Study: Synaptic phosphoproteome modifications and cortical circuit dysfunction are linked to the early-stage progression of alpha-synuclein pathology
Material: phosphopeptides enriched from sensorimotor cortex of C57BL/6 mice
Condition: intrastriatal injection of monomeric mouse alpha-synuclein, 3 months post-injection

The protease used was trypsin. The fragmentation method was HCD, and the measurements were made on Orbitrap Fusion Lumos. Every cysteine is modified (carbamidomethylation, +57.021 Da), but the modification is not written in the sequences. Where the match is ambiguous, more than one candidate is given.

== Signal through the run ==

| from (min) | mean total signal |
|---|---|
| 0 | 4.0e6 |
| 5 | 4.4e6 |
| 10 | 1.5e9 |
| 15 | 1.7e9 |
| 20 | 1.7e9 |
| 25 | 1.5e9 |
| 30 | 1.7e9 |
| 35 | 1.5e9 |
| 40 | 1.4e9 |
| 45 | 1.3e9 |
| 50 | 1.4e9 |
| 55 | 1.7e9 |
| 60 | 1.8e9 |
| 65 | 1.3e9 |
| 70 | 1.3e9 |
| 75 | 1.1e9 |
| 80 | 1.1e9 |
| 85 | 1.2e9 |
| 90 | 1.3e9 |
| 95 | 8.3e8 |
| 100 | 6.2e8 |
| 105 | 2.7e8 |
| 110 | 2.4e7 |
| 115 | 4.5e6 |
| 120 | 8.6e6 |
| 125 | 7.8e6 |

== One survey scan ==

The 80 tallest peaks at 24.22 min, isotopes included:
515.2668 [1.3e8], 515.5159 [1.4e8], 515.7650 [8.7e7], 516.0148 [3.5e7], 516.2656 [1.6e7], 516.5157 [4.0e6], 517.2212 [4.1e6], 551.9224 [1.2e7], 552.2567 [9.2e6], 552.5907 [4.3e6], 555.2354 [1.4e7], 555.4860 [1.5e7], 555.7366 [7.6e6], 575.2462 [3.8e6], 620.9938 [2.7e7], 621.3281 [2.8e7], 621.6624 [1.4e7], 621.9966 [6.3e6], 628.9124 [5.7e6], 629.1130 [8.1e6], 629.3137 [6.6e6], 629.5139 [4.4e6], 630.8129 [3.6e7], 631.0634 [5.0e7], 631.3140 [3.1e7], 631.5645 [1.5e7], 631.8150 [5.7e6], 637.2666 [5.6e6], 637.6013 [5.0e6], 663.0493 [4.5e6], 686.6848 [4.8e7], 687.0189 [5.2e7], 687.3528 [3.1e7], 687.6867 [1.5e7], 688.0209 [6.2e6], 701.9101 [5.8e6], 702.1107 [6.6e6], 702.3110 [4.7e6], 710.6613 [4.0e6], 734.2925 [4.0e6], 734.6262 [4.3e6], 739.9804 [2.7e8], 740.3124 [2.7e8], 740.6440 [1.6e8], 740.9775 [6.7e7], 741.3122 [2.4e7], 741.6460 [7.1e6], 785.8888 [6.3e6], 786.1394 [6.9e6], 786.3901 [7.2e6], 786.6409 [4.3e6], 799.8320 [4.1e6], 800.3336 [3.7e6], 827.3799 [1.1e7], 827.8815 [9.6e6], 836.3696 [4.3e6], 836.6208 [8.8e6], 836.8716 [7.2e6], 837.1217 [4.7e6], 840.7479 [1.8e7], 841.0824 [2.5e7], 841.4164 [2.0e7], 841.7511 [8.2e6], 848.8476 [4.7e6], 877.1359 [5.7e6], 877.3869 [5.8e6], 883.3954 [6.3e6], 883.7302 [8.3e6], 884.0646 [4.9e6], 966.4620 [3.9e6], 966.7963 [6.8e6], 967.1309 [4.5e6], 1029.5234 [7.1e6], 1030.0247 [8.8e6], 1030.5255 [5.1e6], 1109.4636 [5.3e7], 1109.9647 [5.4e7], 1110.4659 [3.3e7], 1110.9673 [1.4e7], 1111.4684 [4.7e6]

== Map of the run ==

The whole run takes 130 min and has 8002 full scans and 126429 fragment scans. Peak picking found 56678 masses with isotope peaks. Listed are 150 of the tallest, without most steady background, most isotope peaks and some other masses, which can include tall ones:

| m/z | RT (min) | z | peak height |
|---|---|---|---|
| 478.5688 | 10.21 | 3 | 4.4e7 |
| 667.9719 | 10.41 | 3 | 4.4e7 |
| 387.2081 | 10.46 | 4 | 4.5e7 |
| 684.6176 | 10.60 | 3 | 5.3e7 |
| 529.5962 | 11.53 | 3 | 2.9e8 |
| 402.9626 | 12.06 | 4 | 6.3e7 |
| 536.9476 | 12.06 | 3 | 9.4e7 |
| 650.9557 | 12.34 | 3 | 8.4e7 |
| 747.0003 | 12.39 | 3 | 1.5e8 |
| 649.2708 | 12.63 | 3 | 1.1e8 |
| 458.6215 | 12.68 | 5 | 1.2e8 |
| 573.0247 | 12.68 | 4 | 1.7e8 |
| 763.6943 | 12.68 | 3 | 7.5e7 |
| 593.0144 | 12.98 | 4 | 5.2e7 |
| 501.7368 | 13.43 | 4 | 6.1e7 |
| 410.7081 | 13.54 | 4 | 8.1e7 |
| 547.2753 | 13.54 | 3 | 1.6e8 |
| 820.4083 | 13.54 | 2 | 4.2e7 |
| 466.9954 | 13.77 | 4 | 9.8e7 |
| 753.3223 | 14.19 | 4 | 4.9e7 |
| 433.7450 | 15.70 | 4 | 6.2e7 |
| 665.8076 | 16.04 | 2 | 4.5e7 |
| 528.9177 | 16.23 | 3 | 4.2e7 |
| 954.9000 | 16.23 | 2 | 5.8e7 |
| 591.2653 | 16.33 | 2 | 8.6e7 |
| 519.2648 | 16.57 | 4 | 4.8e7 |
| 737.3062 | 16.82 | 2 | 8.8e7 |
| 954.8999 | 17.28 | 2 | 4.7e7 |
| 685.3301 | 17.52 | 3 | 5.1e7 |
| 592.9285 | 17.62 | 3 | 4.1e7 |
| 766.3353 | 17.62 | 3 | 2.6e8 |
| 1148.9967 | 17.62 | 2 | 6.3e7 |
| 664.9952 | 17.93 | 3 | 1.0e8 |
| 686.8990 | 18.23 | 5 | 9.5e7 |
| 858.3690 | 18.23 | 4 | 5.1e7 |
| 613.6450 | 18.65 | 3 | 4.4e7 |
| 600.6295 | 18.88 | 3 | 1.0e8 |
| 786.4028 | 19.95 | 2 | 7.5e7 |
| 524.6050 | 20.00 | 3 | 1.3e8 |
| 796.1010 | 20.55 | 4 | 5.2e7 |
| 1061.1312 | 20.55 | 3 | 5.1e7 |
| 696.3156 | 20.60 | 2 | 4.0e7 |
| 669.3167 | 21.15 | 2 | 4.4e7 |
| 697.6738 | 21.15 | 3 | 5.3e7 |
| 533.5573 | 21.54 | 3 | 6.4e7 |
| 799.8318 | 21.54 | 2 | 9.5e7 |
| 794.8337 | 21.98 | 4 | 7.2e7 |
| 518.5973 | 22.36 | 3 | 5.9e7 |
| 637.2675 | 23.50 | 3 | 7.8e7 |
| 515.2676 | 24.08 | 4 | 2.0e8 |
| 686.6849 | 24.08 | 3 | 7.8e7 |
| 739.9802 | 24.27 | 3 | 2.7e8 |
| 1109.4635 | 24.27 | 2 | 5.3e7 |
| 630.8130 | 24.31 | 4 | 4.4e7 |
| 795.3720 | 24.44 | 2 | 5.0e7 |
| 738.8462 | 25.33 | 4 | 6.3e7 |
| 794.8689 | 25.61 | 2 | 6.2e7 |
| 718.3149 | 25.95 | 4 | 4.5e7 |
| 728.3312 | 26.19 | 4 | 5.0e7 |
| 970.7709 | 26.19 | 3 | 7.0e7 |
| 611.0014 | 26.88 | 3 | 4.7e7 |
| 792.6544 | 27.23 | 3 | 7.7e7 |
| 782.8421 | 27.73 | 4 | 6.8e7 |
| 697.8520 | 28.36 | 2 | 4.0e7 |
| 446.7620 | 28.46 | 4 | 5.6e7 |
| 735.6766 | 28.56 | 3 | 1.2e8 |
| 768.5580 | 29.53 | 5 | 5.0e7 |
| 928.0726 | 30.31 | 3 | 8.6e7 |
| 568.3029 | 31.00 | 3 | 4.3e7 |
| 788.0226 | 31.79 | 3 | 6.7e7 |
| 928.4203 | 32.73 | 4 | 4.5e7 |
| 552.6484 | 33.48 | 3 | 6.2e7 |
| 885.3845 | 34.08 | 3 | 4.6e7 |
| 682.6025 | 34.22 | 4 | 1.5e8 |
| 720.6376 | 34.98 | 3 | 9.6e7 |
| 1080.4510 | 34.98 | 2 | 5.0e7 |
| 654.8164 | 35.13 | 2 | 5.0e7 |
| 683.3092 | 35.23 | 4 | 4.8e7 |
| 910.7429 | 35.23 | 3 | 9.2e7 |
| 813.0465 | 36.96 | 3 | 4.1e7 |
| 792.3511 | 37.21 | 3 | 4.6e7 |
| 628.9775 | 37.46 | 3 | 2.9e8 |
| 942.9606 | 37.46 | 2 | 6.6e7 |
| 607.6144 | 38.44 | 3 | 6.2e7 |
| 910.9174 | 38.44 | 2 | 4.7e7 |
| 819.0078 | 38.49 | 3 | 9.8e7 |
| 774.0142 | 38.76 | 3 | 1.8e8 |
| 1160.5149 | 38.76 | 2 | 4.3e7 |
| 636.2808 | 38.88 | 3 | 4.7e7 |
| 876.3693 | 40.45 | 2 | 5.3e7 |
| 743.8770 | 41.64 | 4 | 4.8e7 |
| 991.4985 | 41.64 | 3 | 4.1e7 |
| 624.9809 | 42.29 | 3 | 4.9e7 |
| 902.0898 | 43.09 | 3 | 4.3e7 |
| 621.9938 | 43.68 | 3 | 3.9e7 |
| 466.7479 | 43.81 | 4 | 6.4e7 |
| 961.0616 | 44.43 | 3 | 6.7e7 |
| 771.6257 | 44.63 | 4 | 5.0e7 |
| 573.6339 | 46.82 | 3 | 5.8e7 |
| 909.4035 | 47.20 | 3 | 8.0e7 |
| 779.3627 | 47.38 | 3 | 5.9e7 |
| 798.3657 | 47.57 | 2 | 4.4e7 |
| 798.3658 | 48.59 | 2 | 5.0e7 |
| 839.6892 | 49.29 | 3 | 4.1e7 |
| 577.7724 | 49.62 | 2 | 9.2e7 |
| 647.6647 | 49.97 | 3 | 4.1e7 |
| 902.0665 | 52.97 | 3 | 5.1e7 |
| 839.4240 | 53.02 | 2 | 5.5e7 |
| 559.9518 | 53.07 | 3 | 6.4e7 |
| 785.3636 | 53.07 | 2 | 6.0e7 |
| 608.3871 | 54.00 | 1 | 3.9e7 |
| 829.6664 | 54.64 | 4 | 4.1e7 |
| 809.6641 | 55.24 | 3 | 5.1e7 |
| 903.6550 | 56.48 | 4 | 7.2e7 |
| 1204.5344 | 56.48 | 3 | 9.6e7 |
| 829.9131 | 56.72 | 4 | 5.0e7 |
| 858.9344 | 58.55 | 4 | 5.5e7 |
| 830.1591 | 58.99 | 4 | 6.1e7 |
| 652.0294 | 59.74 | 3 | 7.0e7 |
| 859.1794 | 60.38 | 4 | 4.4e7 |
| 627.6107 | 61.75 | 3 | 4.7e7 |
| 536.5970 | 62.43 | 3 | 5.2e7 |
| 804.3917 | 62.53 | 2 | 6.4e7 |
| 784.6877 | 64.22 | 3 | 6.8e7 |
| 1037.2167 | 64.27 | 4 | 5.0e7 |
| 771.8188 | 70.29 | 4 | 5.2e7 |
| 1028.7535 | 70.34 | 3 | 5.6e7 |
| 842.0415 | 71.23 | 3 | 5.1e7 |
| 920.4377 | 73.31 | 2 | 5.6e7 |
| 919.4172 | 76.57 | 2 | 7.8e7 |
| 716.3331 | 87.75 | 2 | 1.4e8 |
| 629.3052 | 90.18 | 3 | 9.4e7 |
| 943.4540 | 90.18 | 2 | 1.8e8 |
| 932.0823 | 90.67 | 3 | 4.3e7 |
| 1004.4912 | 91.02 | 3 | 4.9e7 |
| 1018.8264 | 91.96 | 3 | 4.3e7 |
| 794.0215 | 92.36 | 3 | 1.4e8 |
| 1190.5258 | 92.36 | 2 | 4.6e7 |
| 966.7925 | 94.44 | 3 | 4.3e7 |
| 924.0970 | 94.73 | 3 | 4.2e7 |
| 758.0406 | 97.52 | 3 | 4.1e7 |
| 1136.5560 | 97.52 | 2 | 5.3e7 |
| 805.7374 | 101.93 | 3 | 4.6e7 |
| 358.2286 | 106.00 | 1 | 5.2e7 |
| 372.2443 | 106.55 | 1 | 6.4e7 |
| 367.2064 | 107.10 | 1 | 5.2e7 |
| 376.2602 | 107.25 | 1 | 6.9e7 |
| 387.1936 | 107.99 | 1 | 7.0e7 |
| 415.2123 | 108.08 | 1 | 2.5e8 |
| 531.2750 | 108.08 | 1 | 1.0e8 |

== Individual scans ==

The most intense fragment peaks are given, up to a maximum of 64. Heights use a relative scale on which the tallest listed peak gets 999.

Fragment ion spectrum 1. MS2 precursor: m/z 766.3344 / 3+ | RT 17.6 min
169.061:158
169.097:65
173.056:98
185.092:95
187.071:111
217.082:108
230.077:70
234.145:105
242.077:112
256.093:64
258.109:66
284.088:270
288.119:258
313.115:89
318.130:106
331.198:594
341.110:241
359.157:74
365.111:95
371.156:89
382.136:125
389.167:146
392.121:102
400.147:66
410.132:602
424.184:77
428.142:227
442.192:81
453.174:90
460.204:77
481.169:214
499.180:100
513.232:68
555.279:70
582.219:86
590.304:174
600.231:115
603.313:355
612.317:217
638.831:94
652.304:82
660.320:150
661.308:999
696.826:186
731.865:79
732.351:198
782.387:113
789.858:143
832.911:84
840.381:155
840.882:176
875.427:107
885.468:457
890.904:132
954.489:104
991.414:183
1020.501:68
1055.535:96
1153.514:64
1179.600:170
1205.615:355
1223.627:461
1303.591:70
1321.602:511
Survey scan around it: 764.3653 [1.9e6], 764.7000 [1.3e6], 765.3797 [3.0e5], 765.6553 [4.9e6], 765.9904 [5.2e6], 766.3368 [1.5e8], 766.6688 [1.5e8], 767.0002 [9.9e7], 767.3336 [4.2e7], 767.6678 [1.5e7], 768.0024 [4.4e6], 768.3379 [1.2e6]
Interpretation: EGDGSATTDAAPATS(ph)PKAEEPSK, probability 95%
Source protein: Neuromodulin (Gap43, P06837)
Peaks accounted for: 169.061: b(2)-H2O, 169.097: internal-AP, 173.056: internal-GD, 185.092: internal-PS, 187.071: b(2), 217.082: internal-TD, 230.077: internal-GDG, 234.145: y(2), 258.109: internal-DAA, 284.088: b(3)-H2O, 288.119: internal-TDA, 318.130: internal-TTD, 331.198: y(3), 341.110: b(4)-H2O, 359.157: internal-TDAA, 389.167: internal-ATTD, 428.142: b(5)-H2O, 499.180: b(6)-H2O, 555.279: internal-PKAEE, 600.231: b(7)-H2O, 612.317: y(12)-H3PO4^2, 652.304: y(12)-H2O^2, 660.320: y(6), 661.308: y(12)^2, 696.826: y(13)^2, 789.858: y(15)^2, 840.381: y(16)^2, 840.882: y(16)^2+i, 885.468: y(8), 890.904: y(17)^2, 954.489: y(9)-H3PO4, 1055.535: y(10)-H3PO4, 1153.514: y(10), 1223.627: y(12)-H3PO4, 1303.591: y(12)-H2O, 1321.602: y(12)

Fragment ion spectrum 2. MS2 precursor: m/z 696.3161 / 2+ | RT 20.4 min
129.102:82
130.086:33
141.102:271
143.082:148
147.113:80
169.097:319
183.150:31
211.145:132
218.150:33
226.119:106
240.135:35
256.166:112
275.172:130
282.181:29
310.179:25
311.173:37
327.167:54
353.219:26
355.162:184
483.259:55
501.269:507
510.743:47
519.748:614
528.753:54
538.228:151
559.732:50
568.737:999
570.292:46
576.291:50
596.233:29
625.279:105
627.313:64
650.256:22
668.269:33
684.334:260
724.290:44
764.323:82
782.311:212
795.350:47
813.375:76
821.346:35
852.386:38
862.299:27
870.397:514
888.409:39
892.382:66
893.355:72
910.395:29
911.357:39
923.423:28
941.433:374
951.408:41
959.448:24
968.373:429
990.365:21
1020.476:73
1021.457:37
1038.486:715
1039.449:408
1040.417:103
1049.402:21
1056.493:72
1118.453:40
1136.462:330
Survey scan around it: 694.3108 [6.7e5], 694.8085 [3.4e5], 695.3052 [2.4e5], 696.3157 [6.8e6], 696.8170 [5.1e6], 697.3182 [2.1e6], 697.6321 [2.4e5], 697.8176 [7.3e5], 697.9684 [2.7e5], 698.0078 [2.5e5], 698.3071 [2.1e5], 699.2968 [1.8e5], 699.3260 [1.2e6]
Interpretation: AALPAGEGGS(ph)PEGAK, probability 99%
Source protein: Amphiphysin (Amph, Q7TQF7)
Peaks accounted for: 129.102: y(1)-H2O, 130.086: y(1)-NH3, 141.102: internal-PA-CO, 143.082: b(2), 147.113: y(1), 169.097: internal-PA, 183.150: internal-LP-CO, 211.145: internal-LP, 218.150: y(2), 226.119: internal-PAG, 256.166: b(3), 275.172: y(3), 282.181: internal-ALP, 353.219: b(4), 355.162: internal-PAGE, 483.259: y(5)-H2O, 501.269: y(5), 519.748: y(12)-H3PO4^2, 559.732: y(12)-H2O^2, 568.737: y(12)^2, 570.292: y(6)-H3PO4, 576.291: y(13)-H3PO4^2, 625.279: y(13)^2, 627.313: y(7)-H3PO4, 650.256: y(6)-H2O, 668.269: y(6), 684.334: y(8)-H3PO4, 782.311: y(8), 813.375: y(9)-H3PO4, 870.397: y(10)-H3PO4, 911.357: y(9), 941.433: y(11)-H3PO4, 968.373: y(10), 1038.486: y(12)-H3PO4, 1118.453: y(12)-H2O, 1136.462: y(12)

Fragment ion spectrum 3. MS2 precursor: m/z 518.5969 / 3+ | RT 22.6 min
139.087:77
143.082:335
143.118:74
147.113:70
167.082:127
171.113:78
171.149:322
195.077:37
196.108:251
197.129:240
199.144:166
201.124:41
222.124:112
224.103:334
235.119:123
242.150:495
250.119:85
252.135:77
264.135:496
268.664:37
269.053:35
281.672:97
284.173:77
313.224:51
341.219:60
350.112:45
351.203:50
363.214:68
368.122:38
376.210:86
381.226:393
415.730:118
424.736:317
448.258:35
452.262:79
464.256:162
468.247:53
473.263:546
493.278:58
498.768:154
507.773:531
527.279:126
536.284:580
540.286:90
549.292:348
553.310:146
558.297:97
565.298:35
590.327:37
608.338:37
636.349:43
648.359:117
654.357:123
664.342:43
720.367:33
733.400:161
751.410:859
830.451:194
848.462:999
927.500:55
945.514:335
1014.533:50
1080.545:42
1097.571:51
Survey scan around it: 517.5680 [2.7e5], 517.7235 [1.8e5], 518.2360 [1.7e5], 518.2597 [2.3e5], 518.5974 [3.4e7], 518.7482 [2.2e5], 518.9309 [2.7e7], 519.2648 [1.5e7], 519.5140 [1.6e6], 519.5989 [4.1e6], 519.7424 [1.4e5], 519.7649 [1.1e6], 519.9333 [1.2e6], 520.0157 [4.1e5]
Interpretation: AAVVTS(ph)PPPTTAPHK, probability 99%
Source protein: Alpha-adducin (Add1, Q9QYC0)
Peaks accounted for: 143.082: b(2), 143.118: internal-AV-CO, 147.113: y(1), 171.113: internal-AV, 171.149: internal-VV-CO, 199.144: internal-VV, 201.124: internal-VT, 235.119: internal-PH, 242.150: b(3), 269.053: internal-TS(ph), 284.173: y(2), 313.224: a(4), 341.219: b(4), 350.112: internal-VTS(ph)-H2O, 363.214: y(3)-H2O, 368.122: internal-VTS(ph), 376.210: y(7)^2, 381.226: y(3), 415.730: y(8)-H2O^2, 424.736: y(8)^2, 452.262: y(4), 464.256: y(9)-H2O^2, 468.247: internal-PPTTA, 473.263: y(9)^2, 507.773: y(10)-H3PO4^2, 536.284: y(5)-NH3, 553.310: y(5), 558.297: y(11)-H3PO4^2, 565.298: internal-PPPTTA, 608.338: b(7)-H3PO4, 636.349: y(6)-H2O, 654.357: y(6), 733.400: y(7)-H2O, 751.410: y(7), 830.451: y(8)-H2O, 848.462: y(8), 927.500: y(9)-H2O, 945.514: y(9), 1014.533: y(10)-H3PO4

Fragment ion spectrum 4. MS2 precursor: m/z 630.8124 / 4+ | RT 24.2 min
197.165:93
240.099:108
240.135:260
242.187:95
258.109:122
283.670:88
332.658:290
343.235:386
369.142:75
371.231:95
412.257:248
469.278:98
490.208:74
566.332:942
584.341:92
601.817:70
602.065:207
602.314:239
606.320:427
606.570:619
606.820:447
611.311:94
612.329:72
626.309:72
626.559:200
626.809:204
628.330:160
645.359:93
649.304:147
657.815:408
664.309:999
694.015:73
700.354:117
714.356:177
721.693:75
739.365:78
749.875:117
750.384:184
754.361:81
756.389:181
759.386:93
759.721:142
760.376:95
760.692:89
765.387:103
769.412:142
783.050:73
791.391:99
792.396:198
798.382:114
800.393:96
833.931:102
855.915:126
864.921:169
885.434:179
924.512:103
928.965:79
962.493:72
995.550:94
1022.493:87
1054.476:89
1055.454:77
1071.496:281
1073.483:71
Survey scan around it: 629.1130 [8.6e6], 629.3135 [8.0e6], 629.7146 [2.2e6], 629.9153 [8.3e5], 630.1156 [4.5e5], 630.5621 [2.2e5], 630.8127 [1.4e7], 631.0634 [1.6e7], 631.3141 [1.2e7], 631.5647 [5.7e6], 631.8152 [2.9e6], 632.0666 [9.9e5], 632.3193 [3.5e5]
Interpretation: KLEQEQEGEKDIATEKPGS(ph)PVK, probability 99%
Source protein: Beta-adducin (Add2, Q9QYB8)
Peaks accounted for: 240.099: internal-EQ-H2O, 242.187: b(2), 258.109: internal-EQ, 283.670: y(6)-H3PO4^2, 332.658: y(6)^2, 343.235: y(3), 371.231: b(3), 412.257: y(4)-H3PO4, 469.278: y(5)-H3PO4, 566.332: y(6)-H3PO4, 606.320: prec-H3PO4^4, 606.570: prec-H3PO4^4+i, 606.820: prec-H3PO4^4+2i, 611.311: b(5)-NH3, 626.309: prec-H2O^4, 626.559: prec-NH3^4, 626.809: prec-NH3^4+i, 628.330: b(5), 649.304: b(11)-NH3^2, 657.815: b(11)^2, 664.309: y(6), 714.356: b(12)^2, 739.365: b(6)-NH3, 749.875: b(13)^2, 756.389: b(6), 769.412: y(15)-H3PO4^2, 791.391: b(14)-H2O^2, 792.396: y(7), 800.393: b(14)^2, 833.931: y(16)-H3PO4^2, 855.915: b(15)-H2O^2, 864.921: b(15)^2, 885.434: b(7), 924.512: y(9)-H3PO4, 928.965: b(16)^2, 962.493: y(18)-H3PO4^2, 995.550: y(10)-H3PO4, 1022.493: y(9), 1054.476: b(9)-NH3, 1071.496: b(9)

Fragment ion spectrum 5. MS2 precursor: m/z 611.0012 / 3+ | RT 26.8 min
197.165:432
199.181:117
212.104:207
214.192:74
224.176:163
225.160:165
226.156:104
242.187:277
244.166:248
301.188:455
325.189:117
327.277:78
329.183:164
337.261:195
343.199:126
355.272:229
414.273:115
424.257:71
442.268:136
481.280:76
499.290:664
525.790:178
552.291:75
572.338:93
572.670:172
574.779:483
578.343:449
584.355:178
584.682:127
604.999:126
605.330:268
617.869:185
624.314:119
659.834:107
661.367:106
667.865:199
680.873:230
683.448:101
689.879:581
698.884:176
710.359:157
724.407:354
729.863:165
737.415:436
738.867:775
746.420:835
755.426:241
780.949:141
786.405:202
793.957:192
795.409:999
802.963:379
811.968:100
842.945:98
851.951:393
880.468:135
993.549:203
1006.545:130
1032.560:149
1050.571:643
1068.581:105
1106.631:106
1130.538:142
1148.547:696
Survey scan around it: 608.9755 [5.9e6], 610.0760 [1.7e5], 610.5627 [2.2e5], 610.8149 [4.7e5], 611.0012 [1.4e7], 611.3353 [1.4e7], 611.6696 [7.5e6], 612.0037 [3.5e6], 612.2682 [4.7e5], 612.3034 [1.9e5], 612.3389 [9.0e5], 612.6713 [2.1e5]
Interpretation: KLIGTAVPQRTS(ph)PTGPK, probability 85%; KLIGTAVPQRT(ph)SPTGPK, probability 10%
Same sequence; the site is what is uncertain.
Source protein: Microtubule-associated protein RP/EB family member 3 (Mapre3, Q6PER3)
Fragments explained for the leading candidate: 214.192: a(2), 224.176: b(2)-H2O, 225.160: b(2)-NH3, 226.156: y(2)-H2O, 242.187: b(2), 244.166: y(2), 301.188: y(3), 325.189: internal-VPQ, 327.277: a(3), 329.183: internal-GTAV, 337.261: b(3)-H2O, 343.199: internal-IGTA, 355.272: b(3), 481.280: y(5)-H2O, 499.290: y(5), 525.790: y(10)-H3PO4^2, 574.779: y(10)^2, 578.343: prec-H3PO4^3, 604.999: prec-H2O^3, 605.330: prec-NH3^3, 617.869: b(12)-H3PO4^2, 624.314: y(11)^2, 659.834: y(12)^2, 661.367: y(13)-H3PO4^2, 683.448: b(7), 689.879: y(14)-H3PO4^2, 710.359: y(13)^2, 729.863: y(14)-H2O^2, 738.867: y(14)^2, 746.420: y(15)-H3PO4^2, 786.405: y(15)-H2O^2, 793.957: b(16)-H3PO4^2, 795.409: y(15)^2, 802.963: y(16)-H3PO4^2, 842.945: b(16)^2, 851.951: y(16)^2, 1050.571: y(10)-H3PO4, 1130.538: y(10)-H2O, 1148.547: y(10)

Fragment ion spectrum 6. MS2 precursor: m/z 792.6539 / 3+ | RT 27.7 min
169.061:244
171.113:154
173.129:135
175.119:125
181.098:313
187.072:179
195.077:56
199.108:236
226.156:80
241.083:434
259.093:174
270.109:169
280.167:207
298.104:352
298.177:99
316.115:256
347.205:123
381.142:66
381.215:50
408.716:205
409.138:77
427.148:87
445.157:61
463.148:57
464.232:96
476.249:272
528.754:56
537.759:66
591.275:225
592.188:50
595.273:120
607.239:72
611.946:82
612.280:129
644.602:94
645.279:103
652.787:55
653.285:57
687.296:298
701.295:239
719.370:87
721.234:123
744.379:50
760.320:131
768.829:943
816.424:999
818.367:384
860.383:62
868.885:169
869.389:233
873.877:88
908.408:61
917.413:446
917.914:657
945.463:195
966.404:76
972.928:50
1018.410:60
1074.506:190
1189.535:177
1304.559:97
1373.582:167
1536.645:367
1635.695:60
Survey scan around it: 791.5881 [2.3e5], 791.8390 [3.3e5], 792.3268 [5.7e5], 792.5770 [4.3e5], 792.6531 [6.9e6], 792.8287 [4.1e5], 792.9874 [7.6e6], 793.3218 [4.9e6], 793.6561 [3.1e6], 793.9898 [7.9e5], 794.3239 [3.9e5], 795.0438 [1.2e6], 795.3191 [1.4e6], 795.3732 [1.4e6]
Interpretation: EGEEPTVYS(ph)DDEEPKDETAR, probability 99%
Source protein: Membrane-associated progesterone receptor component 1 (Pgrmc1, O55022)
Peaks accounted for: 169.061: b(2)-H2O, 171.113: internal-PT-CO, 175.119: y(1), 181.098: internal-PT-H2O, 187.072: b(2), 199.108: internal-PT, 226.156: internal-PK, 241.083: internal-EE-H2O, 259.093: internal-EE, 280.167: internal-PTV-H2O, 298.104: b(3)-H2O, 298.177: internal-PTV, 316.115: b(3), 347.205: y(3), 408.716: y(7)^2, 427.148: b(4)-H2O, 445.157: b(4), 464.232: y(8)-H2O^2, 476.249: y(4), 528.754: y(9)-H2O^2, 537.759: y(9)^2, 591.275: y(5), 595.273: y(10)^2, 652.787: y(11)^2, 653.285: y(11)^2+i, 687.296: y(12)-H3PO4^2, 719.370: y(6), 768.829: y(13)-H3PO4^2, 816.424: y(7), 818.367: y(14)-H3PO4^2, 868.885: y(15)-H3PO4^2, 869.389: y(15)-H3PO4^2+i, 917.413: y(16)-H3PO4^2, 917.914: y(16)-H3PO4^2+i, 945.463: y(8), 966.404: y(16)^2, 1074.506: y(9), 1189.535: y(10), 1304.559: y(11), 1373.582: y(12)-H3PO4, 1536.645: y(13)-H3PO4

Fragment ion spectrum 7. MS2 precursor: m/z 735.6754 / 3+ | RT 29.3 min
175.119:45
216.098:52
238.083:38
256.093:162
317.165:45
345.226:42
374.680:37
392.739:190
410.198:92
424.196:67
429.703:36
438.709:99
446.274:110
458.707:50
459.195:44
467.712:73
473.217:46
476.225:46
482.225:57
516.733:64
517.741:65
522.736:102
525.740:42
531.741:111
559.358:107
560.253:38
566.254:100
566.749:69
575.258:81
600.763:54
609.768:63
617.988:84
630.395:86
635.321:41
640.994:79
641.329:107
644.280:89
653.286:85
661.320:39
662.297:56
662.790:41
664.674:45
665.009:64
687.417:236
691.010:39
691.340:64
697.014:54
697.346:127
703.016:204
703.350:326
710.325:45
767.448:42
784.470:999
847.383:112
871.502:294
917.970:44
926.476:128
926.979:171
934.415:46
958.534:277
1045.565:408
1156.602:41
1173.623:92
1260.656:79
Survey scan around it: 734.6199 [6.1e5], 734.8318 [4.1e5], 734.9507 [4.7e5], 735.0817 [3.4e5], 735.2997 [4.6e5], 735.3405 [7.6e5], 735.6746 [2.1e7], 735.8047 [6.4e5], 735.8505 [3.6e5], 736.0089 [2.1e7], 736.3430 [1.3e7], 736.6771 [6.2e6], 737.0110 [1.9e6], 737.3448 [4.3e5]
Interpretation: DAS(ph)PGRGSHSQSSSPGALTLGR, probability 99%
Source protein: Synapsin-1 (Syn1, O88935)
Peaks accounted for: 175.119: y(1), 216.098: internal-SQ, 256.093: b(3)-H3PO4, 345.226: y(3), 392.739: y(8)^2, 424.196: b(9)-H3PO4^2, 446.274: y(4), 467.712: b(10)-H3PO4^2, 531.741: b(11)-H3PO4^2, 559.358: y(5), 575.258: b(12)-H3PO4^2, 617.988: y(19)^3, 630.395: y(6), 687.417: y(7), 703.016: prec-H3PO4^3, 703.350: prec-H3PO4^3+i, 710.325: b(8)-H3PO4, 767.448: y(8)-NH3, 784.470: y(8), 847.383: b(9)-H3PO4, 871.502: y(9), 917.970: y(19)-NH3^2, 926.476: y(19)^2, 926.979: y(19)^2+i, 934.415: b(10)-H3PO4, 958.534: y(10), 1045.565: y(11), 1156.602: y(12)-NH3, 1173.623: y(12), 1260.656: y(13)

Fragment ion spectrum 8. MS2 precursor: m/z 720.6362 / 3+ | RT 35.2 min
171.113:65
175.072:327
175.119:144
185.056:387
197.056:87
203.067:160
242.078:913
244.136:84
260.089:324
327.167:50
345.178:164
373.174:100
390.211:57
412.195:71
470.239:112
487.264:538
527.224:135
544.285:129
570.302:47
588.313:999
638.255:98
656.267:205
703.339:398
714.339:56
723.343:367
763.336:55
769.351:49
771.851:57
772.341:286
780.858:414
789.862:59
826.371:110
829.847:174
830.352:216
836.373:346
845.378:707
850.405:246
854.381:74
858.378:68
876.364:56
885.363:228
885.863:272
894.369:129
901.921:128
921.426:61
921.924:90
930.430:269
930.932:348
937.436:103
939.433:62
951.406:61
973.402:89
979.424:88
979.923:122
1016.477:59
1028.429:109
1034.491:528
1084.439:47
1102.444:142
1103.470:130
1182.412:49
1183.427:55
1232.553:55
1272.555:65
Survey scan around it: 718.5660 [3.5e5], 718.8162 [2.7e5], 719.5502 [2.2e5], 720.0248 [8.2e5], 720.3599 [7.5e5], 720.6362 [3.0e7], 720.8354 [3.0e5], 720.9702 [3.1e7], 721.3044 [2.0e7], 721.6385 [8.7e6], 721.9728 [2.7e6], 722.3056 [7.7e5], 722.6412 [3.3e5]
Interpretation: DSGLEDGRES(ph)PSFDTPSQR, probability 99%
Source protein: Sodium-driven chloride bicarbonate exchanger (Slc4a10, Q5DTL9)
Peaks accounted for: 171.113: internal-GL, 175.072: a(2), 175.119: y(1), 185.056: b(2)-H2O, 203.067: b(2), 242.078: b(3)-H2O, 244.136: y(4)^2, 260.089: b(3), 345.178: a(4), 373.174: b(4), 390.211: y(3), 470.239: y(4)-NH3, 487.264: y(4), 570.302: y(5)-H2O, 588.313: y(5), 703.339: y(6), 723.343: y(13)-H3PO4^2, 780.858: y(14)-H3PO4^2, 829.847: y(14)^2, 830.352: y(14)^2+i, 845.378: y(15)-H3PO4^2, 850.405: y(7), 885.363: y(15)-H2O^2, 885.863: y(15)-H2O^2+i, 894.369: y(15)^2, 901.921: y(16)-H3PO4^2, 930.430: y(17)-H3PO4^2, 930.932: y(17)-H3PO4^2+i, 937.436: y(8), 979.424: y(17)^2, 979.923: y(17)^2+i, 1016.477: y(9)-H2O, 1028.429: b(10)-H3PO4, 1034.491: y(9), 1232.553: y(11)-H3PO4

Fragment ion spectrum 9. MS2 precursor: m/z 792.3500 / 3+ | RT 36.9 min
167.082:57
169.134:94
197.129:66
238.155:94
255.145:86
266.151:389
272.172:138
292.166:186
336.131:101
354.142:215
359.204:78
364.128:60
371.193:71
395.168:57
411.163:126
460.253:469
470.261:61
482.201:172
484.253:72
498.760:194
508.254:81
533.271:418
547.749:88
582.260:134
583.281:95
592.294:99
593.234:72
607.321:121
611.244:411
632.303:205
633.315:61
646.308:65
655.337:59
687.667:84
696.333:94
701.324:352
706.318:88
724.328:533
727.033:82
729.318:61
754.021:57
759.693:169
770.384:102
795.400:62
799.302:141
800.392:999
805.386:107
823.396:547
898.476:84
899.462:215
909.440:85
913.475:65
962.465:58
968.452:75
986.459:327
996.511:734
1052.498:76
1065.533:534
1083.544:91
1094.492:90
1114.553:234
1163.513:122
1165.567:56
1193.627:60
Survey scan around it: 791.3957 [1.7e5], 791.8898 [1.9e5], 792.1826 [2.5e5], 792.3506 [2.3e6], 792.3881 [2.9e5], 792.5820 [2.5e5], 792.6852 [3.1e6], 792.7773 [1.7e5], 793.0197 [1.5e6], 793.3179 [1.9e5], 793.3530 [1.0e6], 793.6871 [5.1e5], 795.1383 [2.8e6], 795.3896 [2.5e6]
Interpretation: TDHGAEIVYKS(ph)PVVS(ph)GDTSPR, probability 99%
Source protein: Microtubule-associated protein tau (Mapt, P10637)
Peaks accounted for: 169.134: internal-PV-CO, 197.129: internal-PV, 255.145: y(2)-NH3, 272.172: y(2), 292.166: internal-YK, 336.131: b(3)-H2O, 354.142: b(3), 359.204: y(3), 364.128: internal-S(ph)PV, 371.193: internal-GAEI, 395.168: internal-HGAE, 411.163: b(4), 460.253: y(4), 482.201: b(5), 498.760: y(10)-H3PO4^2, 547.749: y(10)^2, 582.260: y(11)-H3PO4^2, 592.294: b(11)-H3PO4^2, 593.234: b(6)-H2O, 611.244: b(6), 632.303: y(6), 646.308: y(12)-H3PO4^2, 696.333: a(7), 701.324: y(7)-H3PO4, 706.318: b(7)-H2O, 724.328: b(7), 759.693: prec-H3PO4^3, 795.400: a(8), 799.302: y(7), 800.392: y(8)-H3PO4, 805.386: b(8)-H2O, 823.396: b(8), 899.462: y(9)-H3PO4, 962.465: y(18)-H3PO4^2, 968.452: b(9)-H2O, 986.459: b(9), 996.511: y(10)-H3PO4, 1094.492: y(10), 1114.553: b(10), 1163.513: y(11)-H3PO4

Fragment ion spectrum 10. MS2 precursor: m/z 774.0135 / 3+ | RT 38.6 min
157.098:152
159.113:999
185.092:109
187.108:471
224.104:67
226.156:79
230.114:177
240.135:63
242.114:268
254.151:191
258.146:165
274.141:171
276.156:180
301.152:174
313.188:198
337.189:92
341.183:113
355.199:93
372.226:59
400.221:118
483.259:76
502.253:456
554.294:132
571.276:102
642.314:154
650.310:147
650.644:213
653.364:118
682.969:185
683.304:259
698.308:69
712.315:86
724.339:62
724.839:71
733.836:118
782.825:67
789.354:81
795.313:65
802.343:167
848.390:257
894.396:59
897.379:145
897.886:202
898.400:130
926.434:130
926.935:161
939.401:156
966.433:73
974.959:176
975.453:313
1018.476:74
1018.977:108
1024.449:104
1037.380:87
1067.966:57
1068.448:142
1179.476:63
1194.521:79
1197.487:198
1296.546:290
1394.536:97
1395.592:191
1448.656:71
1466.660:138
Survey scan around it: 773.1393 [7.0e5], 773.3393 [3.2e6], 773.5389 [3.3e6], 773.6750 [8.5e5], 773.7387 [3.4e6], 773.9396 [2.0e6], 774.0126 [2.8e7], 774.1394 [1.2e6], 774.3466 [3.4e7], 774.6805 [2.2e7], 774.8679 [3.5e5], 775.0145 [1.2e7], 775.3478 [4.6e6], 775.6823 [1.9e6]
Interpretation: SVSPGVTQAVVEEHCAS(ph)PEEK, probability 99%
Source protein: Microtubule-associated protein 1B (Map1b, P14873)
Peaks accounted for: 157.098: internal-GV, 159.113: a(2), 185.092: internal-SP, 187.108: b(2), 224.104: internal-SPG-H2O, 230.114: internal-TQ, 242.114: internal-SPG, 254.151: internal-PGV, 258.146: y(2)-H2O, 274.141: b(3), 276.156: y(2), 301.152: internal-TQA, 341.183: internal-VSPG, 355.199: internal-PGVT, 400.221: internal-VTQA, 483.259: internal-PGVTQ, 502.253: y(4), 554.294: internal-PGVTQA, 571.276: y(5)-H3PO4, 642.314: y(6)-H3PO4, 682.969: y(18)^3, 683.304: y(18)^3+i, 733.836: y(13)-H3PO4^2, 782.825: y(13)^2, 802.343: y(7)-H3PO4, 848.390: y(15)-H3PO4^2, 897.379: y(15)^2, 897.886: y(15)^2+i, 926.434: y(17)-H3PO4^2, 926.935: y(17)-H3PO4^2+i, 939.401: y(8)-H3PO4, 974.959: y(18)-H3PO4^2, 975.453: y(18)-H3PO4^2+i, 1018.476: y(19)-H3PO4^2, 1018.977: y(19)-H3PO4^2+i, 1037.380: y(8), 1068.448: y(9)-H3PO4, 1197.487: y(10)-H3PO4, 1394.536: y(11), 1466.660: y(13)-H3PO4

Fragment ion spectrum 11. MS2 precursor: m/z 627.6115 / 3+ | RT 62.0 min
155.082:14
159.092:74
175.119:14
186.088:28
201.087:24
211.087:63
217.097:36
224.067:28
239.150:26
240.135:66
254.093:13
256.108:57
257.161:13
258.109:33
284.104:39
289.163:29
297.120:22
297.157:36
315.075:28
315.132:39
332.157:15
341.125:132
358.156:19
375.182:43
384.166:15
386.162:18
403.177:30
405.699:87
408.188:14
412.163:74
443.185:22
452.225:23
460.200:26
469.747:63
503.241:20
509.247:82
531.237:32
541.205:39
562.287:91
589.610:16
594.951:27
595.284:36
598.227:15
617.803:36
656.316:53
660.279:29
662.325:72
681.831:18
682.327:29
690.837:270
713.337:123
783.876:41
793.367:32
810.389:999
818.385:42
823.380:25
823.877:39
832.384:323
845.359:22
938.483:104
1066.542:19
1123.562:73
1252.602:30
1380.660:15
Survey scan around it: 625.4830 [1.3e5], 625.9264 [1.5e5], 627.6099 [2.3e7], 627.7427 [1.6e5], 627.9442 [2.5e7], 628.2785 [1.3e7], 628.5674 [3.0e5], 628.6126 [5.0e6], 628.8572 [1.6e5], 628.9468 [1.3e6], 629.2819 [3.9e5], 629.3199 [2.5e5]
Interpretation: FS(ph)WGAEGQKPGFGYGGR, probability 99%
Source protein: Isoform 4 of Myelin basic protein (Mbp, P04370-4) (or a close relative)
Peaks accounted for: 155.082: internal-PG, 159.092: Imm-W, 175.119: y(1), 186.088: internal-GQ, 201.087: internal-AE, 217.097: b(2)-H3PO4, 257.161: internal-QK, 258.109: internal-GAE, 289.163: y(3), 297.120: internal-EGQ-H2O, 315.075: b(2), 315.132: internal-EGQ, 403.177: b(3)-H3PO4, 405.699: y(8)^2, 452.225: y(4), 460.200: b(4)-H3PO4, 469.747: y(9)^2, 509.247: y(5), 531.237: b(5)-H3PO4, 562.287: y(11)^2, 594.951: prec-H3PO4^3, 595.284: prec-H3PO4^3+i, 617.803: y(12)-H2O^2, 656.316: y(6), 660.279: b(6)-H3PO4, 662.325: y(13)^2, 681.831: y(14)-H2O^2, 682.327: y(14)-NH3^2, 690.837: y(14)^2, 713.337: y(7), 783.876: y(15)^2, 793.367: y(8)-NH3, 810.389: y(8), 818.385: y(16)-H3PO4^2, 845.359: b(8)-H3PO4, 938.483: y(9), 1066.542: y(10), 1123.562: y(11), 1252.602: y(12), 1380.660: y(14)

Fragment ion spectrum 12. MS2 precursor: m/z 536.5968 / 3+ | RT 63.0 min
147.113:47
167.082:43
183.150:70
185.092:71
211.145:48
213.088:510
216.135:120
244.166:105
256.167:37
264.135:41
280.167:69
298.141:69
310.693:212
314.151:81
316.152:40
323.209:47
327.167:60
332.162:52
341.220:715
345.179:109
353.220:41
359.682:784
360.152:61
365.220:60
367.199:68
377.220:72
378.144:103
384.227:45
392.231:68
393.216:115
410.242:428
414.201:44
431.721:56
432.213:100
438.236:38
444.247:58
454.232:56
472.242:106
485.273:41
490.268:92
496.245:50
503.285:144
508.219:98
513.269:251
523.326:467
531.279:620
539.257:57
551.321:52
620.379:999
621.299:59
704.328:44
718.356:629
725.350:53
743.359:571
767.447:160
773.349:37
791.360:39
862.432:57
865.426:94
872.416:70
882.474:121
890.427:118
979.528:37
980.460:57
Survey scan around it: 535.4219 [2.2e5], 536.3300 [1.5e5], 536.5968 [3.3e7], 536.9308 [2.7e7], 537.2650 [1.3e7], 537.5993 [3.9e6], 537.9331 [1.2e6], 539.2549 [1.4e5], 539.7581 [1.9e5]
Interpretation: SKESVPDFPLS(ph)PPK, probability 99%
Source protein: Stathmin (Stmn1, P54227)
Peaks accounted for: 147.113: y(1), 183.150: internal-PL-CO, 185.092: internal-PD-CO, 211.145: internal-PL, 213.088: internal-PD, 216.135: b(2), 244.166: y(2), 298.141: internal-ESV-H2O, 310.693: y(6)-H3PO4^2, 316.152: internal-ESV, 323.209: y(3)-H2O, 327.167: b(3)-H2O, 341.220: y(3), 345.179: b(3), 359.682: y(6)^2, 378.144: internal-PLS(ph), 384.227: y(7)-H3PO4^2, 410.242: y(4)-H3PO4, 414.201: b(4)-H2O, 432.213: b(4), 444.247: internal-KESV, 490.268: y(9)-H3PO4^2, 503.285: a(5), 508.219: y(4), 513.269: b(5)-H2O, 523.326: y(5)-H3PO4, 531.279: b(5), 539.257: y(9)^2, 620.379: y(6)-H3PO4, 621.299: y(5), 718.356: y(6), 725.350: b(7)-H2O, 743.359: b(7), 767.447: y(7)-H3PO4, 862.432: a(8), 865.426: y(7), 872.416: b(8)-H2O, 882.474: y(8)-H3PO4, 890.427: b(8), 979.528: y(9)-H3PO4, 980.460: y(8)

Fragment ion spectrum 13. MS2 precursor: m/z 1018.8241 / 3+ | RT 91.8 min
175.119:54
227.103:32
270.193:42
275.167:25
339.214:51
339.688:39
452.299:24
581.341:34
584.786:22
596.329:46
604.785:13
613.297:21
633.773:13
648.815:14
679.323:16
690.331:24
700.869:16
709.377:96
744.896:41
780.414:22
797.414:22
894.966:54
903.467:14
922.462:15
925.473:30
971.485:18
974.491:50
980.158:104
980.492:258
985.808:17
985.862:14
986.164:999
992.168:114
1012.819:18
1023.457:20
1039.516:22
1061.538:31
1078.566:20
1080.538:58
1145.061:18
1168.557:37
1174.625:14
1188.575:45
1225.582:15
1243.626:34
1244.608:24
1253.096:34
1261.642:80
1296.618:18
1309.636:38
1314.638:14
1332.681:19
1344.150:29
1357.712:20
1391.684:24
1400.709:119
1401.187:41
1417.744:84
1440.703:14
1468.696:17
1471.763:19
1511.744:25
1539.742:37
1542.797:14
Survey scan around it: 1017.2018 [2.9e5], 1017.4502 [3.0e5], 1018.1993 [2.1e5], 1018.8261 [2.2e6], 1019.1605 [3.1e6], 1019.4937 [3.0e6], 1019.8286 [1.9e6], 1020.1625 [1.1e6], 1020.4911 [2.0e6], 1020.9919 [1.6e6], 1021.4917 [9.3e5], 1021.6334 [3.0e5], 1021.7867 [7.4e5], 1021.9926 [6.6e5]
Interpretation: RLS(ph)LESEGANEGATAAPELSALEEAFRR, probability 99%
Source protein: Tubulin polymerization-promoting protein (Tppp, Q7TQD2)
Peaks accounted for: 175.119: y(1), 227.103: internal-PE, 270.193: b(2), 275.167: y(4)^2, 339.214: b(3)-H3PO4, 339.688: y(5)^2, 452.299: b(4)-H3PO4, 581.341: b(5)-H3PO4, 584.786: b(11)-H3PO4^2, 596.329: y(10)^2, 613.297: b(12)-H3PO4^2, 633.773: b(11)^2, 648.815: b(13)-H3PO4^2, 679.323: b(5), 700.869: y(12)-NH3^2, 709.377: y(12)^2, 744.896: y(13)^2, 780.414: y(14)^2, 797.414: b(7)-H3PO4, 894.966: y(17)^2, 903.467: y(7)-NH3, 925.473: b(9)-H3PO4, 986.164: prec-H3PO4^3, 1012.819: prec-H2O^3, 1023.457: b(9), 1039.516: b(10)-H3PO4, 1061.538: y(9)-NH3, 1078.566: y(9), 1080.538: y(21)^2, 1145.061: y(22)^2, 1168.557: b(11)-H3PO4, 1174.625: y(10)-NH3, 1188.575: y(23)^2, 1225.582: b(12)-H3PO4, 1253.096: y(24)^2, 1296.618: b(13)-H3PO4, 1309.636: y(25)^2, 1344.150: y(26)-H3PO4^2, 1391.684: b(27)-H3PO4^2, 1400.709: y(12)-NH3, 1417.744: y(12), 1468.696: b(15)-H3PO4, 1471.763: y(13)-NH3, 1539.742: b(16)-H3PO4, 1542.797: y(14)-NH3

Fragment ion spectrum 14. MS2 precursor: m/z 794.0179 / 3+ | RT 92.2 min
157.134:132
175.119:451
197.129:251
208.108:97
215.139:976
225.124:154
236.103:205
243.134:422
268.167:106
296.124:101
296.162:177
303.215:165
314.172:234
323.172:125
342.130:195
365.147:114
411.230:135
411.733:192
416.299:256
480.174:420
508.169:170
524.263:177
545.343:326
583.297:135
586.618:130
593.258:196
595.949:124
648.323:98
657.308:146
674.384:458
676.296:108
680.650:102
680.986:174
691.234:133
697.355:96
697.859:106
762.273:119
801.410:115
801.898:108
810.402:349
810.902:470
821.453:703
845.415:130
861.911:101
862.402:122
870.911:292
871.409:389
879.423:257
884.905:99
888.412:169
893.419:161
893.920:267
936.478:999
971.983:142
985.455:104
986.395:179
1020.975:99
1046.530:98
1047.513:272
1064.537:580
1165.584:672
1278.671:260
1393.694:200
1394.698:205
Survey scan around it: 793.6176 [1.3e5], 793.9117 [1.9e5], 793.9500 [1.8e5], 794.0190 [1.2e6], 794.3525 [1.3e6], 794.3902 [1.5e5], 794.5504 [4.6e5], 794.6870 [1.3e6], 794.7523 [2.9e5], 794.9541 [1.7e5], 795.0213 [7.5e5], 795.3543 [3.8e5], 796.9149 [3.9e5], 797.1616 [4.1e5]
Interpretation: ELALS(ph)S(ph)PEDLTQDFEELKR, probability 99%
Source protein: Microtubule-associated protein 1A (Map1a, Q9QYR6)
Peaks accounted for: 175.119: y(1), 215.139: a(2), 225.124: b(2)-H2O, 243.134: b(2), 296.162: b(3)-H2O, 303.215: y(2), 314.172: b(3), 342.130: internal-PED, 411.230: y(6)^2, 416.299: y(3), 524.263: y(8)-NH3^2, 545.343: y(4), 583.297: y(9)^2, 674.384: y(5), 697.355: y(11)^2, 697.859: y(11)^2+i, 810.402: y(13)^2, 810.902: y(13)^2+i, 821.453: y(6), 936.478: y(7), 1046.530: y(8)-H2O, 1047.513: y(8)-NH3, 1064.537: y(8), 1165.584: y(9), 1278.671: y(10), 1393.694: y(11), 1394.698: y(11)+i

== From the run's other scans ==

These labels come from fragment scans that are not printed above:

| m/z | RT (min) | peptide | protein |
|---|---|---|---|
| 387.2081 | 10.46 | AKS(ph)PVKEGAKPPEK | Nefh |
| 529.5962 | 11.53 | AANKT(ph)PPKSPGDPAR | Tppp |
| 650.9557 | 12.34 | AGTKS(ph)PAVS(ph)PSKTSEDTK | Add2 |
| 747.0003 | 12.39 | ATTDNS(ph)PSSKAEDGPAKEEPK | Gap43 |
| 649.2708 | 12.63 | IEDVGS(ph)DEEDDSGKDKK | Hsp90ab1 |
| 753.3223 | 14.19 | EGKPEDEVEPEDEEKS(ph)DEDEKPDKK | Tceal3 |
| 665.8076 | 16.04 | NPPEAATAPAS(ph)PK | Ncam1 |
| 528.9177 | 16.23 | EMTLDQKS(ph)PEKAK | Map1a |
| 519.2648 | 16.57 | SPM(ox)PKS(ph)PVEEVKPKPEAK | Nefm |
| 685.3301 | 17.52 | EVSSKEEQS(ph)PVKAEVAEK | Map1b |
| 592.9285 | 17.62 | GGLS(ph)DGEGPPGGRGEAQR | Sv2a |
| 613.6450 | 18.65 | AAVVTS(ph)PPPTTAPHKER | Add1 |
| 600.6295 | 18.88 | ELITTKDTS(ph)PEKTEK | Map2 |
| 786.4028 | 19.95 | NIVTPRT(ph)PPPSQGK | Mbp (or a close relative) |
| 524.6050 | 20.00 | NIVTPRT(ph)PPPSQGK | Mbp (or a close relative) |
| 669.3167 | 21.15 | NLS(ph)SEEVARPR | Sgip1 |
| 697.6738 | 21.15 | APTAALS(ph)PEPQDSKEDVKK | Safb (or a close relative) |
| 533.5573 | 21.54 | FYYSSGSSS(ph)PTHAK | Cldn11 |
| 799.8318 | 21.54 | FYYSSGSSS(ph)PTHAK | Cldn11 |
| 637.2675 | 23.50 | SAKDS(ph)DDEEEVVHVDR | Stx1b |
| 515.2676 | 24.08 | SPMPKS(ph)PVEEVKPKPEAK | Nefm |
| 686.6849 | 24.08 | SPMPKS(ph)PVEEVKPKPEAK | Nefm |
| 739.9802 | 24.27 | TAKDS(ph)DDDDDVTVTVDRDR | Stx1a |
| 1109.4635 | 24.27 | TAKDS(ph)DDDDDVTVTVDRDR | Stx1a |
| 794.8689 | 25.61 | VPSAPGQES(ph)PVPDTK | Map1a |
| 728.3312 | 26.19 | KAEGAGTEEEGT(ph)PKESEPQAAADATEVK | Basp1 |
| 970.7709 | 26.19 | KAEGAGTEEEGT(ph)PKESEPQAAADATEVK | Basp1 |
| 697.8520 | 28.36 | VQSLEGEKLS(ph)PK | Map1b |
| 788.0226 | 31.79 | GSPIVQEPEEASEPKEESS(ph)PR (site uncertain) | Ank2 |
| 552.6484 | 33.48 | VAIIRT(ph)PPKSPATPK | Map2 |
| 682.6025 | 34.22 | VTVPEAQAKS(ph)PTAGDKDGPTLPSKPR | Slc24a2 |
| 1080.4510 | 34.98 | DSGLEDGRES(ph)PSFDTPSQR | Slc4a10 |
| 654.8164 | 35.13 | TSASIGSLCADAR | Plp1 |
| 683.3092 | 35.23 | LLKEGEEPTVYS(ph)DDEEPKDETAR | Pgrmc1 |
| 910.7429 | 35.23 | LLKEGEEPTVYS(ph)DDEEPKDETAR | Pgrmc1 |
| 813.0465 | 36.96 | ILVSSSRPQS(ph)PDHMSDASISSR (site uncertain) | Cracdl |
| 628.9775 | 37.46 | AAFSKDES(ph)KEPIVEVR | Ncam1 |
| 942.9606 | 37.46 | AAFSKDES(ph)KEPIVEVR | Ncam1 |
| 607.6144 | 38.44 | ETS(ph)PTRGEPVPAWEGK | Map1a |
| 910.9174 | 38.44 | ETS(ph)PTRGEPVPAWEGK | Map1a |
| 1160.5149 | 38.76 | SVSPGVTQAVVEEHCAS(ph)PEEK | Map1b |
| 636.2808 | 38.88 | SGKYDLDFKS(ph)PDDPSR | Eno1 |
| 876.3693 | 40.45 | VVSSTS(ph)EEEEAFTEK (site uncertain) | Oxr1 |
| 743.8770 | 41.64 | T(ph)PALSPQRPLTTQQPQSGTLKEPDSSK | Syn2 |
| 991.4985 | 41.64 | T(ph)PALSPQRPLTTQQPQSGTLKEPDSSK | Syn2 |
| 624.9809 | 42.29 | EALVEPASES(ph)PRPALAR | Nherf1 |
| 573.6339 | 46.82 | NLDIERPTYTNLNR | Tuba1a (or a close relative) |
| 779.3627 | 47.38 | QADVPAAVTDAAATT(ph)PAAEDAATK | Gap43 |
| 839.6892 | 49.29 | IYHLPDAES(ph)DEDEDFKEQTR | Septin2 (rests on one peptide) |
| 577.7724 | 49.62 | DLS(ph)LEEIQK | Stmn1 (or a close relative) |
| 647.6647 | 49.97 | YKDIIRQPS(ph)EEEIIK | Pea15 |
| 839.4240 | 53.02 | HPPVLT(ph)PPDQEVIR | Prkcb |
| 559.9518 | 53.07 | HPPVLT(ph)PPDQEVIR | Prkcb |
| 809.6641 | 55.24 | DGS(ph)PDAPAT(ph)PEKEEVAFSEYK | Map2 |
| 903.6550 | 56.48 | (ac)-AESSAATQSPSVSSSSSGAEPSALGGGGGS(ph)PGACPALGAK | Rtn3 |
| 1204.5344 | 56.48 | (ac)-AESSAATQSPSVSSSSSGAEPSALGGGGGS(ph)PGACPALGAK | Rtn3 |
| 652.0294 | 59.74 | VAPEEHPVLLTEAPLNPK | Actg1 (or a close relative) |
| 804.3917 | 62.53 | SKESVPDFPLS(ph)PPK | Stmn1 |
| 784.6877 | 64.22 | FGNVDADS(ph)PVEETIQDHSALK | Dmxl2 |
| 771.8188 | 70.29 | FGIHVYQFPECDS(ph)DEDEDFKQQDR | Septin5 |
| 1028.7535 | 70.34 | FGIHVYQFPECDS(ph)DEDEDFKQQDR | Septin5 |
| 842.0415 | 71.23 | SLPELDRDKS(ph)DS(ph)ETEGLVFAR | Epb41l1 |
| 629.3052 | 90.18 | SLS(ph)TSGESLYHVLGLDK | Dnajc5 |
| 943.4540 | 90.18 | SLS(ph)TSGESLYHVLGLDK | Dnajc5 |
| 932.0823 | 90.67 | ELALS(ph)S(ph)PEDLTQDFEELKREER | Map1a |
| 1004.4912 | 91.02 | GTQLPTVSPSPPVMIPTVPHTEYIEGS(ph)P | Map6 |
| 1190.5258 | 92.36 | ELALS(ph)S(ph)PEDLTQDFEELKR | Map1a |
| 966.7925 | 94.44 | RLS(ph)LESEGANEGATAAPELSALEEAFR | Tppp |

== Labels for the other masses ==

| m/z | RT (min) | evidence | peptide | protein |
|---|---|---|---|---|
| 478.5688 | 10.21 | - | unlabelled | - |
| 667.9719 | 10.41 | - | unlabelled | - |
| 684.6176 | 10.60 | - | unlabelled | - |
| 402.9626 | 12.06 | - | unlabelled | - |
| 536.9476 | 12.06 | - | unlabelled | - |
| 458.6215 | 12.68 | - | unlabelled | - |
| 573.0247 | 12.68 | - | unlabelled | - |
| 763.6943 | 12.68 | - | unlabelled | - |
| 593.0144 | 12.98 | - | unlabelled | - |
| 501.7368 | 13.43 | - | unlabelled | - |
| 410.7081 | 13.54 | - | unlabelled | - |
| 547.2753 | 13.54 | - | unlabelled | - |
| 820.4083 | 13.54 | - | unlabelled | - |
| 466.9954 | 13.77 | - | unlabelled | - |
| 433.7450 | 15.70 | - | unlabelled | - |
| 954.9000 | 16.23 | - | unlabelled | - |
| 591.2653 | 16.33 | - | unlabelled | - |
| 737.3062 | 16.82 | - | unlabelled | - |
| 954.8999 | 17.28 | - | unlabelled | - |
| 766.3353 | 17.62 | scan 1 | EGDGSATTDAAPATS(ph)PKAEEPSK | Gap43 |
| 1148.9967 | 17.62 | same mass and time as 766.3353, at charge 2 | EGDGSATTDAAPATS(ph)PKAEEPSK | Gap43 |
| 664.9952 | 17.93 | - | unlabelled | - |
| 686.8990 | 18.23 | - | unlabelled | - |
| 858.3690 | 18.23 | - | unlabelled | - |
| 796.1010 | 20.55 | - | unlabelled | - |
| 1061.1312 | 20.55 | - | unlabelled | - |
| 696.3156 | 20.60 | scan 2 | AALPAGEGGS(ph)PEGAK | Amph |
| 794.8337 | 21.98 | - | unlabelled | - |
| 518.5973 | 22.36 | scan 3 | AAVVTS(ph)PPPTTAPHK | Add1 |
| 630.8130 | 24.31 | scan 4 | KLEQEQEGEKDIATEKPGS(ph)PVK | Add2 |
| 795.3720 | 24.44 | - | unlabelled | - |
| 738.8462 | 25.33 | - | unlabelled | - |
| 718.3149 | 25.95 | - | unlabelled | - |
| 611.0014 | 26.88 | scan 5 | KLIGTAVPQRTS(ph)PTGPK (site uncertain) | Mapre3 |
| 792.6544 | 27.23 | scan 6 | EGEEPTVYS(ph)DDEEPKDETAR | Pgrmc1 |
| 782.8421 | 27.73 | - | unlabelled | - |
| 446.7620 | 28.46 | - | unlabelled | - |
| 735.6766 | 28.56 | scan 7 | DAS(ph)PGRGSHSQSSSPGALTLGR | Syn1 |
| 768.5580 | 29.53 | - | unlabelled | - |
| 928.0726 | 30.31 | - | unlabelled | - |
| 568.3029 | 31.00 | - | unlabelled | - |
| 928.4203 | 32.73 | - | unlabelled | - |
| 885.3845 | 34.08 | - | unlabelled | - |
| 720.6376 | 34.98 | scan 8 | DSGLEDGRES(ph)PSFDTPSQR | Slc4a10 |
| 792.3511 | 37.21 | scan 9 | TDHGAEIVYKS(ph)PVVS(ph)GDTSPR | Mapt |
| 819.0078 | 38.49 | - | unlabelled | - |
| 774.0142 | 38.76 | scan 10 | SVSPGVTQAVVEEHCAS(ph)PEEK | Map1b |
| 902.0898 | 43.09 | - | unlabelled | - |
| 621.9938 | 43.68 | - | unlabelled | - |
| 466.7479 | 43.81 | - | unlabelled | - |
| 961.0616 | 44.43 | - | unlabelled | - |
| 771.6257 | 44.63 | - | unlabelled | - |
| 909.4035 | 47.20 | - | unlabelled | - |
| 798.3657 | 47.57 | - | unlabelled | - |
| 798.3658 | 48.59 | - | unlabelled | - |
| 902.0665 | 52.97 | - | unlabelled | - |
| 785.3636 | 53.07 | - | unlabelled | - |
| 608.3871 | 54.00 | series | likely an ethoxylated polymer, one of a series with steps of C2H4O | - |
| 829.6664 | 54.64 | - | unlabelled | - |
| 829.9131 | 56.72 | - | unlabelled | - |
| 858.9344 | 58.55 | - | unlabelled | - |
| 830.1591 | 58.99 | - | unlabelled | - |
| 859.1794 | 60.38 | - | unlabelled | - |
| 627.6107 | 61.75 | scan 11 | FS(ph)WGAEGQKPGFGYGGR | Mbp (or a close relative) |
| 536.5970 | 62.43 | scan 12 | SKESVPDFPLS(ph)PPK | Stmn1 |
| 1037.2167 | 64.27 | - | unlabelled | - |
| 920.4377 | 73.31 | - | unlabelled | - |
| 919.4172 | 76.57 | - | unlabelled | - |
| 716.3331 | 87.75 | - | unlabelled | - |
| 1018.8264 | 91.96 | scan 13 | RLS(ph)LESEGANEGATAAPELSALEEAFRR | Tppp |
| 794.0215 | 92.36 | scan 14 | ELALS(ph)S(ph)PEDLTQDFEELKR | Map1a |
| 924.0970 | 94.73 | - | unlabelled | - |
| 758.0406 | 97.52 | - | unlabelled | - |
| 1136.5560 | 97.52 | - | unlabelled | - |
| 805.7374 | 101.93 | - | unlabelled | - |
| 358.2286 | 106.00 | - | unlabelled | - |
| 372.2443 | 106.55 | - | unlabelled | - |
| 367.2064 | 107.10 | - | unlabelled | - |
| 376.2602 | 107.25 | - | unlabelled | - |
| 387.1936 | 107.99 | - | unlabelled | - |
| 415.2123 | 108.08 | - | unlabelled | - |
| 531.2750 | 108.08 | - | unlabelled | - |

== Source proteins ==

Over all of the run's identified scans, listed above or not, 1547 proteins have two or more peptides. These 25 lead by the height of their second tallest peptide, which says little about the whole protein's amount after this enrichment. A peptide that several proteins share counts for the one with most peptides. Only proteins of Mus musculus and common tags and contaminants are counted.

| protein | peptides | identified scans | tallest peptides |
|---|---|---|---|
| Neuromodulin (Gap43, P06837) | 13 | 58 | 2.6e8 1.5e8 5.9e7 |
| Stathmin (Stmn1, P54227) | 14 | 68 | 9.2e7 6.4e7 3.4e7 |
| Microtubule-associated protein 1A (Map1a, Q9QYR6) | 87 | 309 | 1.4e8 6.2e7 6.2e7 |
| Microtubule-associated protein 2 (Map2, P20357) | 51 | 193 | 1.0e8 6.2e7 5.1e7 |
| Dihydropyrimidinase-related protein 2 (Dpysl2, O08553) | 33 | 113 | 1.8e8 5.7e7 3.5e7 |
| Microtubule-associated protein 1B (Map1b, P14873) | 62 | 262 | 1.8e8 5.1e7 4.0e7 |
| Membrane-associated progesterone receptor component 1 (Pgrmc1, O55022) | 4 | 19 | 7.7e7 4.8e7 4.2e6 |
| Isoform 4 of Myelin basic protein (Mbp, P04370-4) | 14 | 108 | 1.3e8 4.7e7 3.2e7 |
| Neural cell adhesion molecule 1 (Ncam1, P13595) | 23 | 65 | 2.9e8 4.5e7 1.1e7 |
| Alpha-adducin (Add1, Q9QYC0) | 30 | 95 | 5.9e7 4.4e7 5.9e6 |
| Beta-adducin (Add2, Q9QYB8) | 26 | 65 | 8.4e7 4.4e7 3.5e7 |
| Tubulin polymerization-promoting protein (Tppp, Q7TQD2) | 10 | 46 | 2.9e8 4.3e7 4.3e7 |
| Tubulin alpha-1A chain (Tuba1a, P68369) (or a close relative) | 28 | 216 | 5.8e7 4.0e7 4.0e7 |
| Neurofilament heavy polypeptide (Nefh, P19246) | 48 | 134 | 4.5e7 3.8e7 3.5e7 |
| Neurofilament medium polypeptide (Nefm, P08553) | 28 | 142 | 2.0e8 3.6e7 1.9e7 |
| Actin, cytoplasmic 2 (Actg1, P63260) | 27 | 177 | 7.0e7 3.4e7 3.0e7 |
| Transcription elongation factor A protein-like 3 (Tceal3, Q8R0A5) | 9 | 25 | 4.9e7 3.4e7 2.0e7 |
| Myelin proteolipid protein (Plp1, P60202) | 9 | 82 | 5.0e7 3.3e7 3.0e7 |
| Glyceraldehyde-3-phosphate dehydrogenase (Gapdh, P16858) | 20 | 132 | 3.3e7 3.2e7 3.1e7 |
| Microtubule-associated protein 6 (Map6, Q7TSJ2) | 32 | 49 | 4.9e7 3.1e7 1.6e7 |
| Astrocytic phosphoprotein PEA-15 (Pea15, Q62048) | 4 | 14 | 4.1e7 3.1e7 1.5e7 |
| Microtubule-associated protein tau (Mapt, P10637) | 28 | 125 | 4.6e7 3.0e7 1.1e7 |
| Tubulin beta-5 chain (Tubb5, P99024) | 31 | 194 | 3.3e7 2.9e7 2.8e7 |
| Brain acid soluble protein 1 (Basp1, Q91XV3) | 21 | 127 | 7.0e7 2.8e7 2.8e7 |
| SRC kinase signaling inhibitor 1 (Srcin1, Q9QWI6) | 33 | 85 | 3.6e7 2.7e7 1.5e7 |